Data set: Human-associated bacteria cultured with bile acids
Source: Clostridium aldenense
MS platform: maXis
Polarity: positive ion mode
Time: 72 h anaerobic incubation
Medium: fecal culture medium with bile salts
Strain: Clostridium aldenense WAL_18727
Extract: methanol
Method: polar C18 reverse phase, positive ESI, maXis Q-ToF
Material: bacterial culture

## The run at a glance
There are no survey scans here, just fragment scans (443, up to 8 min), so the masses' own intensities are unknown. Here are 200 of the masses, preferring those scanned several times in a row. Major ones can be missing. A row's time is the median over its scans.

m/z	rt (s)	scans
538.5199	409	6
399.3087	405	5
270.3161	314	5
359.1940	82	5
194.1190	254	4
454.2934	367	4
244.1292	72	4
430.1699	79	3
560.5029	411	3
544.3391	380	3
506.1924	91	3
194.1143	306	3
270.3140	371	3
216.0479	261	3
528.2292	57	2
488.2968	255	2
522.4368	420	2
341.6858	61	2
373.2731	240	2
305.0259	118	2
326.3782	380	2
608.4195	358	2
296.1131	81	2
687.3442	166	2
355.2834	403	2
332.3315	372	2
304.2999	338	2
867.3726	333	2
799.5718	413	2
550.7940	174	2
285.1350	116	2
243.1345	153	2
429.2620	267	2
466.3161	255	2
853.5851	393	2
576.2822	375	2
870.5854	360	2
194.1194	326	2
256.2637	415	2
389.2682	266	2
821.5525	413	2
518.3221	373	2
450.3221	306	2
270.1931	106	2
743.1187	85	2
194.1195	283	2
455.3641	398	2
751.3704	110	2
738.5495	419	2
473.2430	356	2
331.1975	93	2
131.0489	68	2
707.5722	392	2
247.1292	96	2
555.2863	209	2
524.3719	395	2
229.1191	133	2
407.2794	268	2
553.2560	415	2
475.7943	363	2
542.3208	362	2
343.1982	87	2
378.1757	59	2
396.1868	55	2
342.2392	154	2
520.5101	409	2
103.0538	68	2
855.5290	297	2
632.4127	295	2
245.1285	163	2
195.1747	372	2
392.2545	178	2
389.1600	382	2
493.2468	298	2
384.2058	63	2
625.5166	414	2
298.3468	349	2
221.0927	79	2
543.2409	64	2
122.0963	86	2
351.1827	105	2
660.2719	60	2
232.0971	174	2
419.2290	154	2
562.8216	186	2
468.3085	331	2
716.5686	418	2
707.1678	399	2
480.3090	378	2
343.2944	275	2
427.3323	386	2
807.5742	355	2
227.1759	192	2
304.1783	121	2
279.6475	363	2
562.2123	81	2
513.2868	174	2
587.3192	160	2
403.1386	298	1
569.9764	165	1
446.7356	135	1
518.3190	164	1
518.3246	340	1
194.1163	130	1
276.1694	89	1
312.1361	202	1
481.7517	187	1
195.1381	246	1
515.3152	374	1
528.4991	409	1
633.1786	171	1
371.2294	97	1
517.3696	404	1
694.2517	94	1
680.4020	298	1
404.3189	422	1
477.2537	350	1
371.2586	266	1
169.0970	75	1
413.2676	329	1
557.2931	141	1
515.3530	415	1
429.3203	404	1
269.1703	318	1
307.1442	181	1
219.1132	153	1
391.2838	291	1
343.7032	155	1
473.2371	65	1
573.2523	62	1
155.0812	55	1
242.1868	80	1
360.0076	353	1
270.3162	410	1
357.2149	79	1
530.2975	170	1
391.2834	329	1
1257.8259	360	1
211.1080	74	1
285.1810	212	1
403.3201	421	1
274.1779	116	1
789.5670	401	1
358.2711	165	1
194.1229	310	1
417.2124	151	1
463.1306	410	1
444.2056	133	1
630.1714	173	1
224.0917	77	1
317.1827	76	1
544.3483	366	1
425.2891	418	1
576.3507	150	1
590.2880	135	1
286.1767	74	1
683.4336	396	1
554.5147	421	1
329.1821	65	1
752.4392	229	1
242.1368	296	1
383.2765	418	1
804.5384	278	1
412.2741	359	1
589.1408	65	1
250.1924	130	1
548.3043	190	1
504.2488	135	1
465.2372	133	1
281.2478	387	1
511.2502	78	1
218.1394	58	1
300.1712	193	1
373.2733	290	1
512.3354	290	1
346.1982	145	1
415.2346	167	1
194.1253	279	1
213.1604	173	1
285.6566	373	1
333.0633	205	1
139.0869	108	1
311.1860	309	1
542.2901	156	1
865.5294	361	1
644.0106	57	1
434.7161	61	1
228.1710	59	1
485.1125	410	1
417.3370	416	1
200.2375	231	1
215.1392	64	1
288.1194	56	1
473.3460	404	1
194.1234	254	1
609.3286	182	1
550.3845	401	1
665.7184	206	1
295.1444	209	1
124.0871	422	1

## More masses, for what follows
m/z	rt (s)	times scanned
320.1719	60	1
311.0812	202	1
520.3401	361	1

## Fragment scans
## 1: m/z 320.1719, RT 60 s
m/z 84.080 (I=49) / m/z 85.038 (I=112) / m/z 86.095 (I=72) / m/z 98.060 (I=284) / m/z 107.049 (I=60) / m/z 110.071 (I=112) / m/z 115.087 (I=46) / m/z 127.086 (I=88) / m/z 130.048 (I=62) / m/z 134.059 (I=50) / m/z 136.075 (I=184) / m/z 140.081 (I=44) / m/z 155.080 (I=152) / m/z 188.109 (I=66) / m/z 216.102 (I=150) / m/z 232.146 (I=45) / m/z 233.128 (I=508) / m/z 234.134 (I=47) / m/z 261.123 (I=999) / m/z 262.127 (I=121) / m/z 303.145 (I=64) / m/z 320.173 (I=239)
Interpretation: Tentatively N=C(N)NCCCC1NC(=O)C(Cc2ccc(O)cc2)NC1=O or a related isomer (C15H21N5O3, [M+H]+). Estimated probability 0.63.
Annotated peaks: 84.080 C5H10N+ | 98.060 C5H8NO+ | 107.049 C7H7O+ | 110.071 C5H8N3+ | 115.087 C5H11N2O+ | 127.086 C6H11N2O+ | 136.075 C8H10NO+ | 140.081 C6H10N3O+ | 216.102 C13H14NO2+ | 233.128 C13H17N2O2+ | 261.123 C14H17N2O3+ | 303.145 C15H19N4O3+ | 320.173 precursor

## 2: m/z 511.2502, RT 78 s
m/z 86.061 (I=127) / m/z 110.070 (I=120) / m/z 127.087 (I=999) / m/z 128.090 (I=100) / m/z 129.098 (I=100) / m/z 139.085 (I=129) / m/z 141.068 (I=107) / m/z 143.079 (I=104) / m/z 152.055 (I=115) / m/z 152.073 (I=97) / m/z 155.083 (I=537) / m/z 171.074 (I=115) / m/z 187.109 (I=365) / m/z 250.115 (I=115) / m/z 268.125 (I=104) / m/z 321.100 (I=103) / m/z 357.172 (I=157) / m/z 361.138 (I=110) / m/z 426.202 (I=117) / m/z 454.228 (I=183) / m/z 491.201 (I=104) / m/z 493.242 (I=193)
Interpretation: Tentatively CC(NC(=O)C1CCCN1C(=O)CNC(=O)C1CC(O)CN1C(=O)C1CCCN1C(=O)CN)C(=O)O or a related isomer (C22H34N6O8, [M+H]+). A better scan would help confirm this. Estimated probability 0.51.
Annotated peaks: 86.061 C4H8NO+ | 127.087 C6H11N2O+ | 139.085 C5H9N5+• | 152.055 C4H10NO5+ | 187.109 C11H13N3+• | 250.115 C7H16N5O5+ | 268.125 C7H18N5O6+ | 321.100 C19H15NO4+• | 357.172 C10H25N6O8+ | 454.228 C20H32N5O7+ | 493.242 C22H33N6O7+
Ranked candidates for C22H34N6O8 [M+H]+: CC(NC(=O)C1CCCN1C(=O)CNC(=O)C1CC(O)CN1C(=O)C1CCCN1C(=O)CN)C(=O)O 28% | something else 72%

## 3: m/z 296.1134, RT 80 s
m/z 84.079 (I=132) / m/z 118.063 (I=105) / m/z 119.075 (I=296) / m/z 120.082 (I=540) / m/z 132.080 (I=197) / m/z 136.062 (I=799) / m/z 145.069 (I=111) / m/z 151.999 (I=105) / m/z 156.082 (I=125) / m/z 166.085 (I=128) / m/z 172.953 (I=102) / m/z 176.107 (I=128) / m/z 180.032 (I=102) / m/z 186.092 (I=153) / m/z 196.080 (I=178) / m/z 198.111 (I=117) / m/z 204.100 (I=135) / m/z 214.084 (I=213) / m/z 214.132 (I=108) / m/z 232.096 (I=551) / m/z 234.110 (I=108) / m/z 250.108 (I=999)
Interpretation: Tentatively 2-[[(1R)-1-carboxy-2-phenylethyl]amino]pentanedioic acid, O=C(O)CCC(NC(Cc1ccccc1)C(=O)O)C(=O)O (C14H17NO6, [M+H]+).

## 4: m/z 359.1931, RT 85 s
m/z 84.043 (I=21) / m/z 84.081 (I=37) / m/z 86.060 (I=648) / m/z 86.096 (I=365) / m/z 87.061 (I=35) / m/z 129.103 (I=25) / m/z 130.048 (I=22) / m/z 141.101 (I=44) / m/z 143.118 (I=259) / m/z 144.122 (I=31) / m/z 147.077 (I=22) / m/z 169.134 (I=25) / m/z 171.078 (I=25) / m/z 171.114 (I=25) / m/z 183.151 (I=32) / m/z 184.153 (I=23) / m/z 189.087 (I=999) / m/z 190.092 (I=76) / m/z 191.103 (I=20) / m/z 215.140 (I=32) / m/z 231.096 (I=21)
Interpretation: C15H27N4O6+; most likely C15H26N4O6 as [M+H]+. No structure assigned. Estimated probability 0.96. Likely class: Carboxylic acids and derivatives.
Annotated peaks: 86.060 C4H8NO+ | 86.096 C5H12N+ | 141.101 C7H13N2O+ | 143.118 C7H15N2O+ | 189.087 C7H13N2O4+
Ranked candidates for C15H26N4O6 [M+H]+: CC(C)CC(NC(=O)CN)C(=O)N1CC(O)CC1C(=O)NCC(=O)O (in silico) 10% | CCC(C)C(NC(=O)CN)C(=O)N1CC(O)CC1C(=O)NCC(=O)O (in silico) 4% | something else 86%

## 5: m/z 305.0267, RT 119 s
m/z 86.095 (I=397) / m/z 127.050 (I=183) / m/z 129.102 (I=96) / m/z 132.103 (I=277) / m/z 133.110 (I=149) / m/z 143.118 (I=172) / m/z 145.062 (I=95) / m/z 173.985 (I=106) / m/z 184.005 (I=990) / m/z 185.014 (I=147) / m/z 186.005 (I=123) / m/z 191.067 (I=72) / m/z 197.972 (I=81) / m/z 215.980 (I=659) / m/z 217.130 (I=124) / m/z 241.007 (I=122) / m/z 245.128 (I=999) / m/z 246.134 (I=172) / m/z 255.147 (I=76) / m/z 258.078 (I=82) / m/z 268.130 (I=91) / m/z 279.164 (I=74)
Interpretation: C10H13N2O5S2+; most likely C10H12N2O5S2 as [M+H]+. No structure assigned. Estimated probability 0.86. Likely class: Carboxylic acids and derivatives. A better scan would help confirm this.
Annotated peaks: 127.050 C5H7N2O2+ | 173.985 C5H4NO4S+ | 184.005 C7H6NO3S+ | 185.014 C7H7NO3S+• | 186.005 C7H8NOS2+ | 191.067 C6H11N2O5+
Ranked candidates for C10H12N2O5S2 [M+H]+: NC(CSCCC(=O)c1nc(C(=O)O)cs1)C(=O)O (in silico) 18% | something else 82%

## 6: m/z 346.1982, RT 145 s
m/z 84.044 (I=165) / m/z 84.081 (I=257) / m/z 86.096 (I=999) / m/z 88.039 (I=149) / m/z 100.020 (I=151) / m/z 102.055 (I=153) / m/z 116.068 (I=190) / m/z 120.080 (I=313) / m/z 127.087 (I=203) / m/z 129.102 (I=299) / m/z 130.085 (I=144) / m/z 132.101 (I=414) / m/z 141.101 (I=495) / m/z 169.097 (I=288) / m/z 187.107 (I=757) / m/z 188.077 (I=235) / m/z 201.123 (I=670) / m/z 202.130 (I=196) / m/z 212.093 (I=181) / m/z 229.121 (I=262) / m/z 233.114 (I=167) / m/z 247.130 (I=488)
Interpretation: Tentatively Leu-Asp-Val, CC(C)CC(N)C(=O)NC(CC(=O)O)C(=O)NC(C(=O)O)C(C)C or a related isomer (C15H27N3O6, [M+H]+). Estimated probability 0.51.
Annotated peaks: 84.044 C4H6NO+ | 84.081 C5H10N+ | 86.096 C5H12N+ | 88.039 C3H6NO2+ | 102.055 C4H8NO2+ | 120.080 C8H10N+ | 127.087 C6H11N2O+ | 129.102 C6H13N2O+ | 132.101 C6H14NO2+ | 141.101 C7H13N2O+ | 169.097 C8H13N2O2+ | 187.107 C8H15N2O3+ | 201.123 C9H17N2O3+ | 212.093 C13H12N2O+• | 229.121 C13H15N3O+• | 233.114 C9H17N2O5+ | 247.130 C13H17N3O2+•

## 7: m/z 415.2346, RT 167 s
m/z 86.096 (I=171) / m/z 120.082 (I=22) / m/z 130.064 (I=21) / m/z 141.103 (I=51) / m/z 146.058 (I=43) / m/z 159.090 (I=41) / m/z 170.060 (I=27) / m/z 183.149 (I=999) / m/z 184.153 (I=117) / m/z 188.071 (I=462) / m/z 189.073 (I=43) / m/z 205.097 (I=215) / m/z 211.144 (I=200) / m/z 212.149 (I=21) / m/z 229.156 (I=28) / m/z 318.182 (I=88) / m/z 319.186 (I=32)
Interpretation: Tentatively CC(C)CC(NC(=O)C1CCCN1)C(=O)NC(Cc1c[nH]c2ccccc12)C(=O)O or a related isomer (C22H30N4O4, [M+H]+). Estimated probability 0.52.
Annotated peaks: 86.096 C5H12N+ | 141.103 C7H13N2O+ | 183.149 C10H19N2O+ | 188.071 C11H10NO2+ | 205.097 C11H13N2O2+ | 211.144 C11H19N2O2+ | 318.182 C17H24N3O3+
Ranked candidates for C22H30N4O4 [M+H]+: CC(C)CC(NC(=O)C1CCCN1)C(=O)NC(Cc1c[nH]c2ccccc12)C(=O)O 27% | CCC(C)C(NC(=O)C1CCCN1)C(=O)NC(Cc1c[nH]c2ccccc12)C(=O)O 20% | something else 53%

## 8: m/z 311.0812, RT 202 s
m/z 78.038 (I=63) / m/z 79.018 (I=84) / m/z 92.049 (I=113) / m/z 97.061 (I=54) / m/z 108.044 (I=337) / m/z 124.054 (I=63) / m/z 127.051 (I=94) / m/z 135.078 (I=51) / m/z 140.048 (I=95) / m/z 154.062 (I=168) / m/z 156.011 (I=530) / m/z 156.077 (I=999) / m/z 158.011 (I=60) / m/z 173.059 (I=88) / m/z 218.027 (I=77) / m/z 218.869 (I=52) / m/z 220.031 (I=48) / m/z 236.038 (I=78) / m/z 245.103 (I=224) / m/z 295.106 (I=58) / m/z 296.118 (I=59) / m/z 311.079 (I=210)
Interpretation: Formula C12H14N4O4S, ion [M+H]+. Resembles Sulfadimethoxine (c1cc(S(=O)(=O)Nc2cc(OC)nc(OC)n2)ccc1N) but not peak for peak; possibly an isomer. The spectrum does not separate it from Sulfadoxine (COc1ncnc(NS(=O)(=O)c2ccc(N)cc2)c1OC).
Annotated peaks: 92.049 C6H6N+ | 108.044 C6H6NO+ | 156.011 C6H6NO2S+ | 156.077 C6H10N3O2+ | 218.027 C11H8NO2S+ | 245.103 C12H13N4O2+ | 311.079 precursor

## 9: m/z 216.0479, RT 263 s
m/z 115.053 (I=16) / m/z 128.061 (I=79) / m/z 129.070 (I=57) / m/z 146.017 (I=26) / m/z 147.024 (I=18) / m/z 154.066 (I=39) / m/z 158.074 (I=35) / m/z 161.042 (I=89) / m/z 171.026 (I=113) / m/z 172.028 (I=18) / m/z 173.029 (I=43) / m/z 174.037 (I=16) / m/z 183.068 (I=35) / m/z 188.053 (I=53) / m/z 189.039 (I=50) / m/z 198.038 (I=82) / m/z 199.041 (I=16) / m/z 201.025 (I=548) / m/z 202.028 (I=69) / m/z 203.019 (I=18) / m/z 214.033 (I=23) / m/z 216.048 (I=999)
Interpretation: C12H10NOS+; most likely C12H9NOS as [M+H]+. No structure assigned. Estimated probability 0.99.
Annotated peaks: 129.070 C10H9+ | 154.066 C11H8N+ | 161.042 C10H9S+ | 171.026 C11H7S+ | 188.053 C11H10NS+ | 201.025 C11H7NOS+• | 216.048 precursor

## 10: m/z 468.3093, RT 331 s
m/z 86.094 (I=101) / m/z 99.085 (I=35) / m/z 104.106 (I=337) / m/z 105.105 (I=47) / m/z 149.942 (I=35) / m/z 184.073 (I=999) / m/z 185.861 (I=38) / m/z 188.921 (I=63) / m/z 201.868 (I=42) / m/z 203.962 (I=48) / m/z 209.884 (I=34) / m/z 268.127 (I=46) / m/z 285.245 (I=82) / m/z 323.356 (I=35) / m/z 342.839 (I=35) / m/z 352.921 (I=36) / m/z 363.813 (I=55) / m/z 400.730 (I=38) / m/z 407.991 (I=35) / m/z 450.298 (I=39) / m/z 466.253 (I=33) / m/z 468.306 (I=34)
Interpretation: Level 3: LPC 14:0 | C22H46NO7P | [M+H]+.
Annotated peaks: 104.106 C5H14NO+ | 184.073 C5H15NO4P+ | 468.306 precursor

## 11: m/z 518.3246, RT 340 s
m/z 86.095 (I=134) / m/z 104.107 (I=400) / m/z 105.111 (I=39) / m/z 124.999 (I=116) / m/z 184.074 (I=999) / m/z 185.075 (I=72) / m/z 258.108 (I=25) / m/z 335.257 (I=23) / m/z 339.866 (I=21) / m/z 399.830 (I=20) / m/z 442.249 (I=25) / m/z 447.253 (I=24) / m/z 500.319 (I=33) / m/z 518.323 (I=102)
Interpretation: Level 3: LPC 18:3 | C26H48NO7P | [M+H]+.
Annotated peaks: 104.107 C5H14NO+ | 124.999 C2H6O4P+ | 184.074 C5H15NO4P+ | 518.323 precursor

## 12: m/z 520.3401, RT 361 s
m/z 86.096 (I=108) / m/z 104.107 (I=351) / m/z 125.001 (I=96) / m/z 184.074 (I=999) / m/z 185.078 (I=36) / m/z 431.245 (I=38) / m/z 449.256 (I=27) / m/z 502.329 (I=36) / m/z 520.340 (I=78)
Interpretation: Fragments are those of a lysophosphatidylcholine. Mass fits LPC 18:2, C26H50NO7P, as [M+H]+. Double-bond position and branching are not determined.
Annotated peaks: 86.096 C5H12N+ | 104.107 C5H14NO+ | 184.074 C5H15NO4P+ | 520.340 precursor

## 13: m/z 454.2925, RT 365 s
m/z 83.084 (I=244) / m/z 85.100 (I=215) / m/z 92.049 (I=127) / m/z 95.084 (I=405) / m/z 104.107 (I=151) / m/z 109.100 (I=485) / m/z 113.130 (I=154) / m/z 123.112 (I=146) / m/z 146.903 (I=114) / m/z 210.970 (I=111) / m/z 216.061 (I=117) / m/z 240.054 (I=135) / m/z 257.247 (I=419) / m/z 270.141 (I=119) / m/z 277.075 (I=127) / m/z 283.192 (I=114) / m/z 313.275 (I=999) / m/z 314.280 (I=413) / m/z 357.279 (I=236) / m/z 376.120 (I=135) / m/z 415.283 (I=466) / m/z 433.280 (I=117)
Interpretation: LPE 16:0, C21H44NO7P, [M+H]+; lysophosphatidylethanolamine by its class-specific fragments.
Annotated peaks: 92.049 C6H6N+ | 109.100 C8H13+ | 257.247 C16H33O2+ | 415.283 C19H44O7P+

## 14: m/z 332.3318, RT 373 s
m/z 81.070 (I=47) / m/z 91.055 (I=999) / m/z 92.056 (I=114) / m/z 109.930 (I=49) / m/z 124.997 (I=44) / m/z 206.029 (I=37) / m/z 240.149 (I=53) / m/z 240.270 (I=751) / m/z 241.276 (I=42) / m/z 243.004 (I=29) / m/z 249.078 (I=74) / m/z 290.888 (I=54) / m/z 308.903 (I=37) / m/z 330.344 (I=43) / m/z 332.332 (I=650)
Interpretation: Benzyl-dimethyl-tetradecylammonium, CCCCCCCCCCCCCC[N+](C)(C)Cc1ccccc1 or a close isomer (C23H42N, [M]+). Estimated probability 0.93.
Annotated peaks: 81.070 C6H9+ | 91.055 C7H7+ | 240.270 C16H34N+ | 332.332 precursor

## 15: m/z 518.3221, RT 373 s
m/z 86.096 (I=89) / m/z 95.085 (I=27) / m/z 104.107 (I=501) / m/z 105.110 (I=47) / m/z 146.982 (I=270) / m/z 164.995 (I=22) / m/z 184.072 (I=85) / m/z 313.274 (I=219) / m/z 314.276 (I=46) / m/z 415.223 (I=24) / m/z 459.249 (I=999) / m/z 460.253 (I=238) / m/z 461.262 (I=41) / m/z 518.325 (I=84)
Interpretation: LPC 16:0, C24H50NO7P, [M+Na]+ (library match).
Annotated peaks: 86.096 C5H12N+ | 95.085 C7H11+ | 104.107 C5H14NO+ | 146.982 C2H5NaO4P+ | 313.274 C19H37O3+ | 415.223 C19H37NaO6P+ | 459.249 C21H41NaO7P+ | 518.325 precursor

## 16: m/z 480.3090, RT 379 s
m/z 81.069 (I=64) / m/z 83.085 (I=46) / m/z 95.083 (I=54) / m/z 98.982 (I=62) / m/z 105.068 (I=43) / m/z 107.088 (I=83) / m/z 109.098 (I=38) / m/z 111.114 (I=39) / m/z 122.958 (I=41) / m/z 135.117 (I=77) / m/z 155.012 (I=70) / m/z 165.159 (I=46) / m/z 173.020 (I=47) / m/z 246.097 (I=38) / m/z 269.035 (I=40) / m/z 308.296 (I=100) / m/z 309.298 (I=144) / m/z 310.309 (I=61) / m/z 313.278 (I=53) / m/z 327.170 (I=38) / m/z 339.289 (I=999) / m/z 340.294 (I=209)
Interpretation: Lipid: LPE 18:1 (C23H46NO7P, [M+H]+).
Annotated peaks: 81.069 C6H9+ | 83.085 C6H11+ | 135.117 C10H15+ | 173.020 C3H10O6P+ | 308.296 C20H38NO+ | 310.309 C20H40NO+ | 339.289 C21H39O3+

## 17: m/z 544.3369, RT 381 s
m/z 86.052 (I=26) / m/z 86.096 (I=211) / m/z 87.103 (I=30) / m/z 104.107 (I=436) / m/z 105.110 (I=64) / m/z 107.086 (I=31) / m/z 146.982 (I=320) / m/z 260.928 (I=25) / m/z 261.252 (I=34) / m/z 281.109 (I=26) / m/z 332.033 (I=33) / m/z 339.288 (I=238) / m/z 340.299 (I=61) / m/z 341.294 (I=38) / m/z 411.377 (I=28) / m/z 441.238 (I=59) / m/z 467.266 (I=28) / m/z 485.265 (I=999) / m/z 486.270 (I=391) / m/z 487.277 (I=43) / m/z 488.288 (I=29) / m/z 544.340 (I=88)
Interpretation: Tentative: LPC 18:1 (C26H52NO7P, [M+Na]+).
Annotated peaks: 86.096 C5H12N+ | 104.107 C5H14NO+ | 146.982 C2H5NaO4P+ | 441.238 C21H39NaO6P+ | 485.265 C23H43NaO7P+ | 544.340 precursor

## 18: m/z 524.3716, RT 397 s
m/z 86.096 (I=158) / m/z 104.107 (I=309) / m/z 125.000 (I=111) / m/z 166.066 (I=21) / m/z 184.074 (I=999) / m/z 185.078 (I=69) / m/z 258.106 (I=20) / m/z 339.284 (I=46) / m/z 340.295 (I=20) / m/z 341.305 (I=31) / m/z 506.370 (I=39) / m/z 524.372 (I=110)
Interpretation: lysophosphatidylcholine; LPC 18:0; C26H54NO7P; [M+H]+.
Annotated peaks: 86.096 C5H12N+ | 104.107 C5H14NO+ | 125.000 C2H6O4P+ | 184.074 C5H15NO4P+ | 524.372 precursor

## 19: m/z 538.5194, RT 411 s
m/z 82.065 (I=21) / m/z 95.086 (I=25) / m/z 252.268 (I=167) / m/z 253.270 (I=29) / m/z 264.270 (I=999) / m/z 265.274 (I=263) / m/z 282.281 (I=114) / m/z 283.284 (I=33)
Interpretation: Fragments are those of a ceramide. Mass fits Cer 18:1;O2/16:0, C34H67NO3, as [M+H]+.
Annotated peaks: 252.268 C17H34N+ | 264.270 C18H34N+

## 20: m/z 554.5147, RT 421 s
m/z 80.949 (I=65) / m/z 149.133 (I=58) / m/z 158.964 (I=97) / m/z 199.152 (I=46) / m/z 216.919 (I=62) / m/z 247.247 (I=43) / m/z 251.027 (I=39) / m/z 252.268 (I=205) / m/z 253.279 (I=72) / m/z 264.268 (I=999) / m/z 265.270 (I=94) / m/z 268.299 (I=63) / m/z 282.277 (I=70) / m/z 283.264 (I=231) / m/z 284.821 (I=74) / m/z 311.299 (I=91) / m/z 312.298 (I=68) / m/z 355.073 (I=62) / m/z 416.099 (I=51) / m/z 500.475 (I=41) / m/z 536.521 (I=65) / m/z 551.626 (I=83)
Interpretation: Probably Cer 34:1;O3, C34H67NO4, as [M+H]+. Estimated probability 0.74.
Annotated peaks: 149.133 C11H17+ | 252.268 C17H34N+ | 264.268 C18H34N+ | 268.299 C18H38N+ | 282.277 C18H36NO+ | 283.264 C18H35O2+

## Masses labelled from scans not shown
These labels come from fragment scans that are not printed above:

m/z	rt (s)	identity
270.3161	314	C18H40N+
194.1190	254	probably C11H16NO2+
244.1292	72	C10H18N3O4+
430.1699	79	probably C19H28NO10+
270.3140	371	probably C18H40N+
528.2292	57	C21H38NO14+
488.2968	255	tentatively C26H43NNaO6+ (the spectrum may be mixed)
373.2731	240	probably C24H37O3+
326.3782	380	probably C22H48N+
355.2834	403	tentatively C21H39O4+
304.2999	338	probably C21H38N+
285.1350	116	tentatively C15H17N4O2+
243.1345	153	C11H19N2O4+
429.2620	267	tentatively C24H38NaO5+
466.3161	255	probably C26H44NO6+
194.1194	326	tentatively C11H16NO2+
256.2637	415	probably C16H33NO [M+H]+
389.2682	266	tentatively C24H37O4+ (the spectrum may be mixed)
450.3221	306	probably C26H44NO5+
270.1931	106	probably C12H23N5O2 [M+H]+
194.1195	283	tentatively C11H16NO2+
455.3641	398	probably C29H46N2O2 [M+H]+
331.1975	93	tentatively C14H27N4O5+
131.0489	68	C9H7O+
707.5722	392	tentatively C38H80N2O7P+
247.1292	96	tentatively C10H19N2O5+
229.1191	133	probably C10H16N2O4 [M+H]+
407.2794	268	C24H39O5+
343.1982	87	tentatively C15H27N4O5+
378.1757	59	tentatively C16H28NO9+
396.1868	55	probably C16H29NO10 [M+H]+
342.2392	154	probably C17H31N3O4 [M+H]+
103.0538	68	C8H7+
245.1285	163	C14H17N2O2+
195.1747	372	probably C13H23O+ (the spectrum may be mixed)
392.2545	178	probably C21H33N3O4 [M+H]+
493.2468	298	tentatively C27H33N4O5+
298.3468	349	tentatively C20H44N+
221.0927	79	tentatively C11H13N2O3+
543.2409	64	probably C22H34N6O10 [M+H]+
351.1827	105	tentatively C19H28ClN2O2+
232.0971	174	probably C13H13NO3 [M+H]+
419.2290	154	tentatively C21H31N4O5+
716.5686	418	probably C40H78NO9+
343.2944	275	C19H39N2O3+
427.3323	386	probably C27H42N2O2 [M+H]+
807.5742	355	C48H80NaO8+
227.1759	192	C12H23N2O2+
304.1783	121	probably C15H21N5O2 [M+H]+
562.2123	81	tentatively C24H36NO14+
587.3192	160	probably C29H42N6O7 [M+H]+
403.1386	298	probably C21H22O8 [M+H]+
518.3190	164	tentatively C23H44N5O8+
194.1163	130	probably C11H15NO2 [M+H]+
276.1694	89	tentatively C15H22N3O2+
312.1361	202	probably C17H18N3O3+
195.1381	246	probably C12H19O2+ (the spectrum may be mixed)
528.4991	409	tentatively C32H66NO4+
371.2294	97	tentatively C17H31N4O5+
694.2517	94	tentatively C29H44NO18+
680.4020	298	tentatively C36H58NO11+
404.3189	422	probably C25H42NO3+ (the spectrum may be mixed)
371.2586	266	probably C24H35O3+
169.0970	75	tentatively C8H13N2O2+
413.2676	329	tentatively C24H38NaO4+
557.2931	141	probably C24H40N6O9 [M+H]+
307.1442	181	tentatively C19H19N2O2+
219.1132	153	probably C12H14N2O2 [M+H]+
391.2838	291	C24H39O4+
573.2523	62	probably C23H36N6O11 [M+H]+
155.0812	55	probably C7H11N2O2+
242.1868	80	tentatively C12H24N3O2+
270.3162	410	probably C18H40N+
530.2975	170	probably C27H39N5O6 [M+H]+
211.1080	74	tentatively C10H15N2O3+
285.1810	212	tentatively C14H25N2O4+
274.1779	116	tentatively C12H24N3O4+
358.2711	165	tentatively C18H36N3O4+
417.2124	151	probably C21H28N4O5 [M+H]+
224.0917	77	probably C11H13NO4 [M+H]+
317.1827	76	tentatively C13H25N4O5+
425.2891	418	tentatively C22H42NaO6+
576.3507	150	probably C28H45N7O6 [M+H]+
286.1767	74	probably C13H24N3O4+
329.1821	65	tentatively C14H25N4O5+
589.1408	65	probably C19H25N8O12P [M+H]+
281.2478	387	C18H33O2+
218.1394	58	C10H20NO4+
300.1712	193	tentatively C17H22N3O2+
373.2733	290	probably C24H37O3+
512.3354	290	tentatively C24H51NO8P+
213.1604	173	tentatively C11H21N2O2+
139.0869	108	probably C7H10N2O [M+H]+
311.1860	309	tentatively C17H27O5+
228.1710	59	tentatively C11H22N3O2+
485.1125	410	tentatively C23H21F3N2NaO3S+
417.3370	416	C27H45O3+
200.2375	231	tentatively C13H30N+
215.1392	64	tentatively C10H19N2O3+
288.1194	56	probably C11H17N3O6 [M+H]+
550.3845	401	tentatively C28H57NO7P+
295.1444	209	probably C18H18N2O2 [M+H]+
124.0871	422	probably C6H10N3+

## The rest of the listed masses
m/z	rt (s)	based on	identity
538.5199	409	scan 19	Cer 18:1;O2/16:0, C34H67NO3 [M+H]+
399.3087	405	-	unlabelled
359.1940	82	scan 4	probably C15H26N4O6 [M+H]+
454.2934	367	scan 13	LPE 16:0, C21H44NO7P [M+H]+
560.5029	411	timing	probably [M+Na]+ of the molecule that gives 538.5199 (Cer 18:1;O2/16:0)
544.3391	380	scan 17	tentatively LPC 18:1 or an isomer, C26H52NO7P [M+Na]+
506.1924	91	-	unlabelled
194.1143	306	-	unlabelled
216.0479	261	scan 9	probably C12H9NOS [M+H]+
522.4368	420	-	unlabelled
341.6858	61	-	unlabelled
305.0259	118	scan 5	probably C10H12N2O5S2 [M+H]+
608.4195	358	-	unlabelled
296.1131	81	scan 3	tentatively 2-[[(1R)-1-carboxy-2-phenylethyl]amino]pentanedioic acid, C14H17NO6 [M+H]+
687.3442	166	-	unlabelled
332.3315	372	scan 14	Benzyl-dimethyl-tetradecylammonium or an isomer, C23H42N [M]+, usually a lab contaminant
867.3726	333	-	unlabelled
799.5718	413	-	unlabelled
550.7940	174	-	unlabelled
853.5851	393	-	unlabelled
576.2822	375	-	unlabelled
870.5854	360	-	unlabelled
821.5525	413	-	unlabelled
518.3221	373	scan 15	putatively LPC 16:0, C24H50NO7P [M+Na]+
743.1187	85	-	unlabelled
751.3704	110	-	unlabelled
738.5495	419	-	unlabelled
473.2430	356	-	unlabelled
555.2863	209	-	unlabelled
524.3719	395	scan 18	LPC 18:0, C26H54NO7P [M+H]+
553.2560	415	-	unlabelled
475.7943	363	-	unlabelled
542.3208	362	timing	probably [M+Na]+ of the molecule that gives 520.3401 (LPC 18:2)
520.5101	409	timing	probably [M+H-H2O]+ of the molecule that gives 538.5199 (Cer 18:1;O2/16:0)
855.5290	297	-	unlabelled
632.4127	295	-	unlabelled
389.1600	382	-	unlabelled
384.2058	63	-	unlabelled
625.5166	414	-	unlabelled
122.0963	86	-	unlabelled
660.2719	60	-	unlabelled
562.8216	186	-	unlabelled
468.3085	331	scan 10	LPC 14:0, C22H46NO7P [M+H]+
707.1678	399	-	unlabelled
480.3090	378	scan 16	LPE 18:1, C23H46NO7P [M+H]+
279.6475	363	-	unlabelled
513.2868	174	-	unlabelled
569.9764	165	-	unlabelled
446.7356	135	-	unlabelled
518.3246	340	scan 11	LPC 18:3, C26H48NO7P [M+H]+
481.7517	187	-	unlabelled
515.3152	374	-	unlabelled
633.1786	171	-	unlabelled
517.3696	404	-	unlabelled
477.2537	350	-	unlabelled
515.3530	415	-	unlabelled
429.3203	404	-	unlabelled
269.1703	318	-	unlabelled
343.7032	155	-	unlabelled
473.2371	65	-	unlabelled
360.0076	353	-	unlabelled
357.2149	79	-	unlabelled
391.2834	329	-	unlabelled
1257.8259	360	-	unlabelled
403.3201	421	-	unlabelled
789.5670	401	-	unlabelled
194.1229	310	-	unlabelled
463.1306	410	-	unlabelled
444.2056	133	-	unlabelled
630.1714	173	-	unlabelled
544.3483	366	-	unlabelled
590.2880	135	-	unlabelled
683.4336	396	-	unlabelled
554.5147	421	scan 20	likely Cer 34:1;O3, C34H67NO4 [M+H]+
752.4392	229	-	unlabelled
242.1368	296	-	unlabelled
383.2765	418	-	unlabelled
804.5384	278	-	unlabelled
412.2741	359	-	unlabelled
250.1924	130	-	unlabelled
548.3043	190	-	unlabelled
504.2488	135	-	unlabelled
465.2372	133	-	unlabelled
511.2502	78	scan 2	tentatively CC(NC(=O)C1CCCN1C(=O)CNC(=O)C1CC(O)CN1C(=O)C1CCCN1C(=O)CN)C(=O)O or an isomer, C22H34N6O8 [M+H]+
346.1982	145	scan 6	tentatively Leu-Asp-Val or an isomer, C15H27N3O6 [M+H]+
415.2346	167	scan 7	tentatively CC(C)CC(NC(=O)C1CCCN1)C(=O)NC(Cc1c[nH]c2ccccc12)C(=O)O or an isomer, C22H30N4O4 [M+H]+
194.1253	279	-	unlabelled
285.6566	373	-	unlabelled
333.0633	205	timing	probably [M+Na]+ of the molecule that gives 311.0812 (tentatively Sulfadimethoxine or an isomer), often an added standard
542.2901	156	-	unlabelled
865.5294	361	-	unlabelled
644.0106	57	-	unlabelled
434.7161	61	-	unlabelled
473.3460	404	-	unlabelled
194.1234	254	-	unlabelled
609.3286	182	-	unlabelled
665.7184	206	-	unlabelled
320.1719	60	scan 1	tentatively N=C(N)NCCCC1NC(=O)C(Cc2ccc(O)cc2)NC1=O or an isomer, C15H21N5O3 [M+H]+
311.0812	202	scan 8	tentatively Sulfadimethoxine or an isomer, C12H14N4O4S [M+H]+, often an added standard
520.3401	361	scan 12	LPC 18:2, C26H50NO7P [M+H]+

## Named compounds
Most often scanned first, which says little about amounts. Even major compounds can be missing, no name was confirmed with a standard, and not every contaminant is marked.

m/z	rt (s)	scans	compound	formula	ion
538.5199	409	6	Cer 18:1;O2/16:0	C34H67NO3	[M+H]+
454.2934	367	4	LPE 16:0	C21H44NO7P	[M+H]+
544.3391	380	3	tentatively LPC 18:1 or an isomer	C26H52NO7P	[M+Na]+
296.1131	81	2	tentatively 2-[[(1R)-1-carboxy-2-phenylethyl]amino]pentanedioic acid	C14H17NO6	[M+H]+
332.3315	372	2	Benzyl-dimethyl-tetradecylammonium or an isomer, usually a lab contaminant	C23H42N	[M]+
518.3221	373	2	putatively LPC 16:0	C24H50NO7P	[M+Na]+
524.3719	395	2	LPC 18:0	C26H54NO7P	[M+H]+
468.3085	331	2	LPC 14:0	C22H46NO7P	[M+H]+
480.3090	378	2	LPE 18:1	C23H46NO7P	[M+H]+
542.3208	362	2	LPC 18:2	C26H50NO7P	probably [M+Na]+
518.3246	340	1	LPC 18:3	C26H48NO7P	[M+H]+
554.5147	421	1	likely Cer 34:1;O3	C34H67NO4	[M+H]+
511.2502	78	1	tentatively CC(NC(=O)C1CCCN1C(=O)CNC(=O)C1CC(O)CN1C(=O)C1CCCN1C(=O)CN)C(=O)O or an isomer	C22H34N6O8	[M+H]+
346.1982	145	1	tentatively Leu-Asp-Val or an isomer	C15H27N3O6	[M+H]+
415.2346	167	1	tentatively CC(C)CC(NC(=O)C1CCCN1)C(=O)NC(Cc1c[nH]c2ccccc12)C(=O)O or an isomer	C22H30N4O4	[M+H]+
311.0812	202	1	tentatively Sulfadimethoxine or an isomer, often an added standard	C12H14N4O4S	[M+H]+
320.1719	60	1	tentatively N=C(N)NCCCC1NC(=O)C(Cc2ccc(O)cc2)NC1=O or an isomer	C15H21N5O3	[M+H]+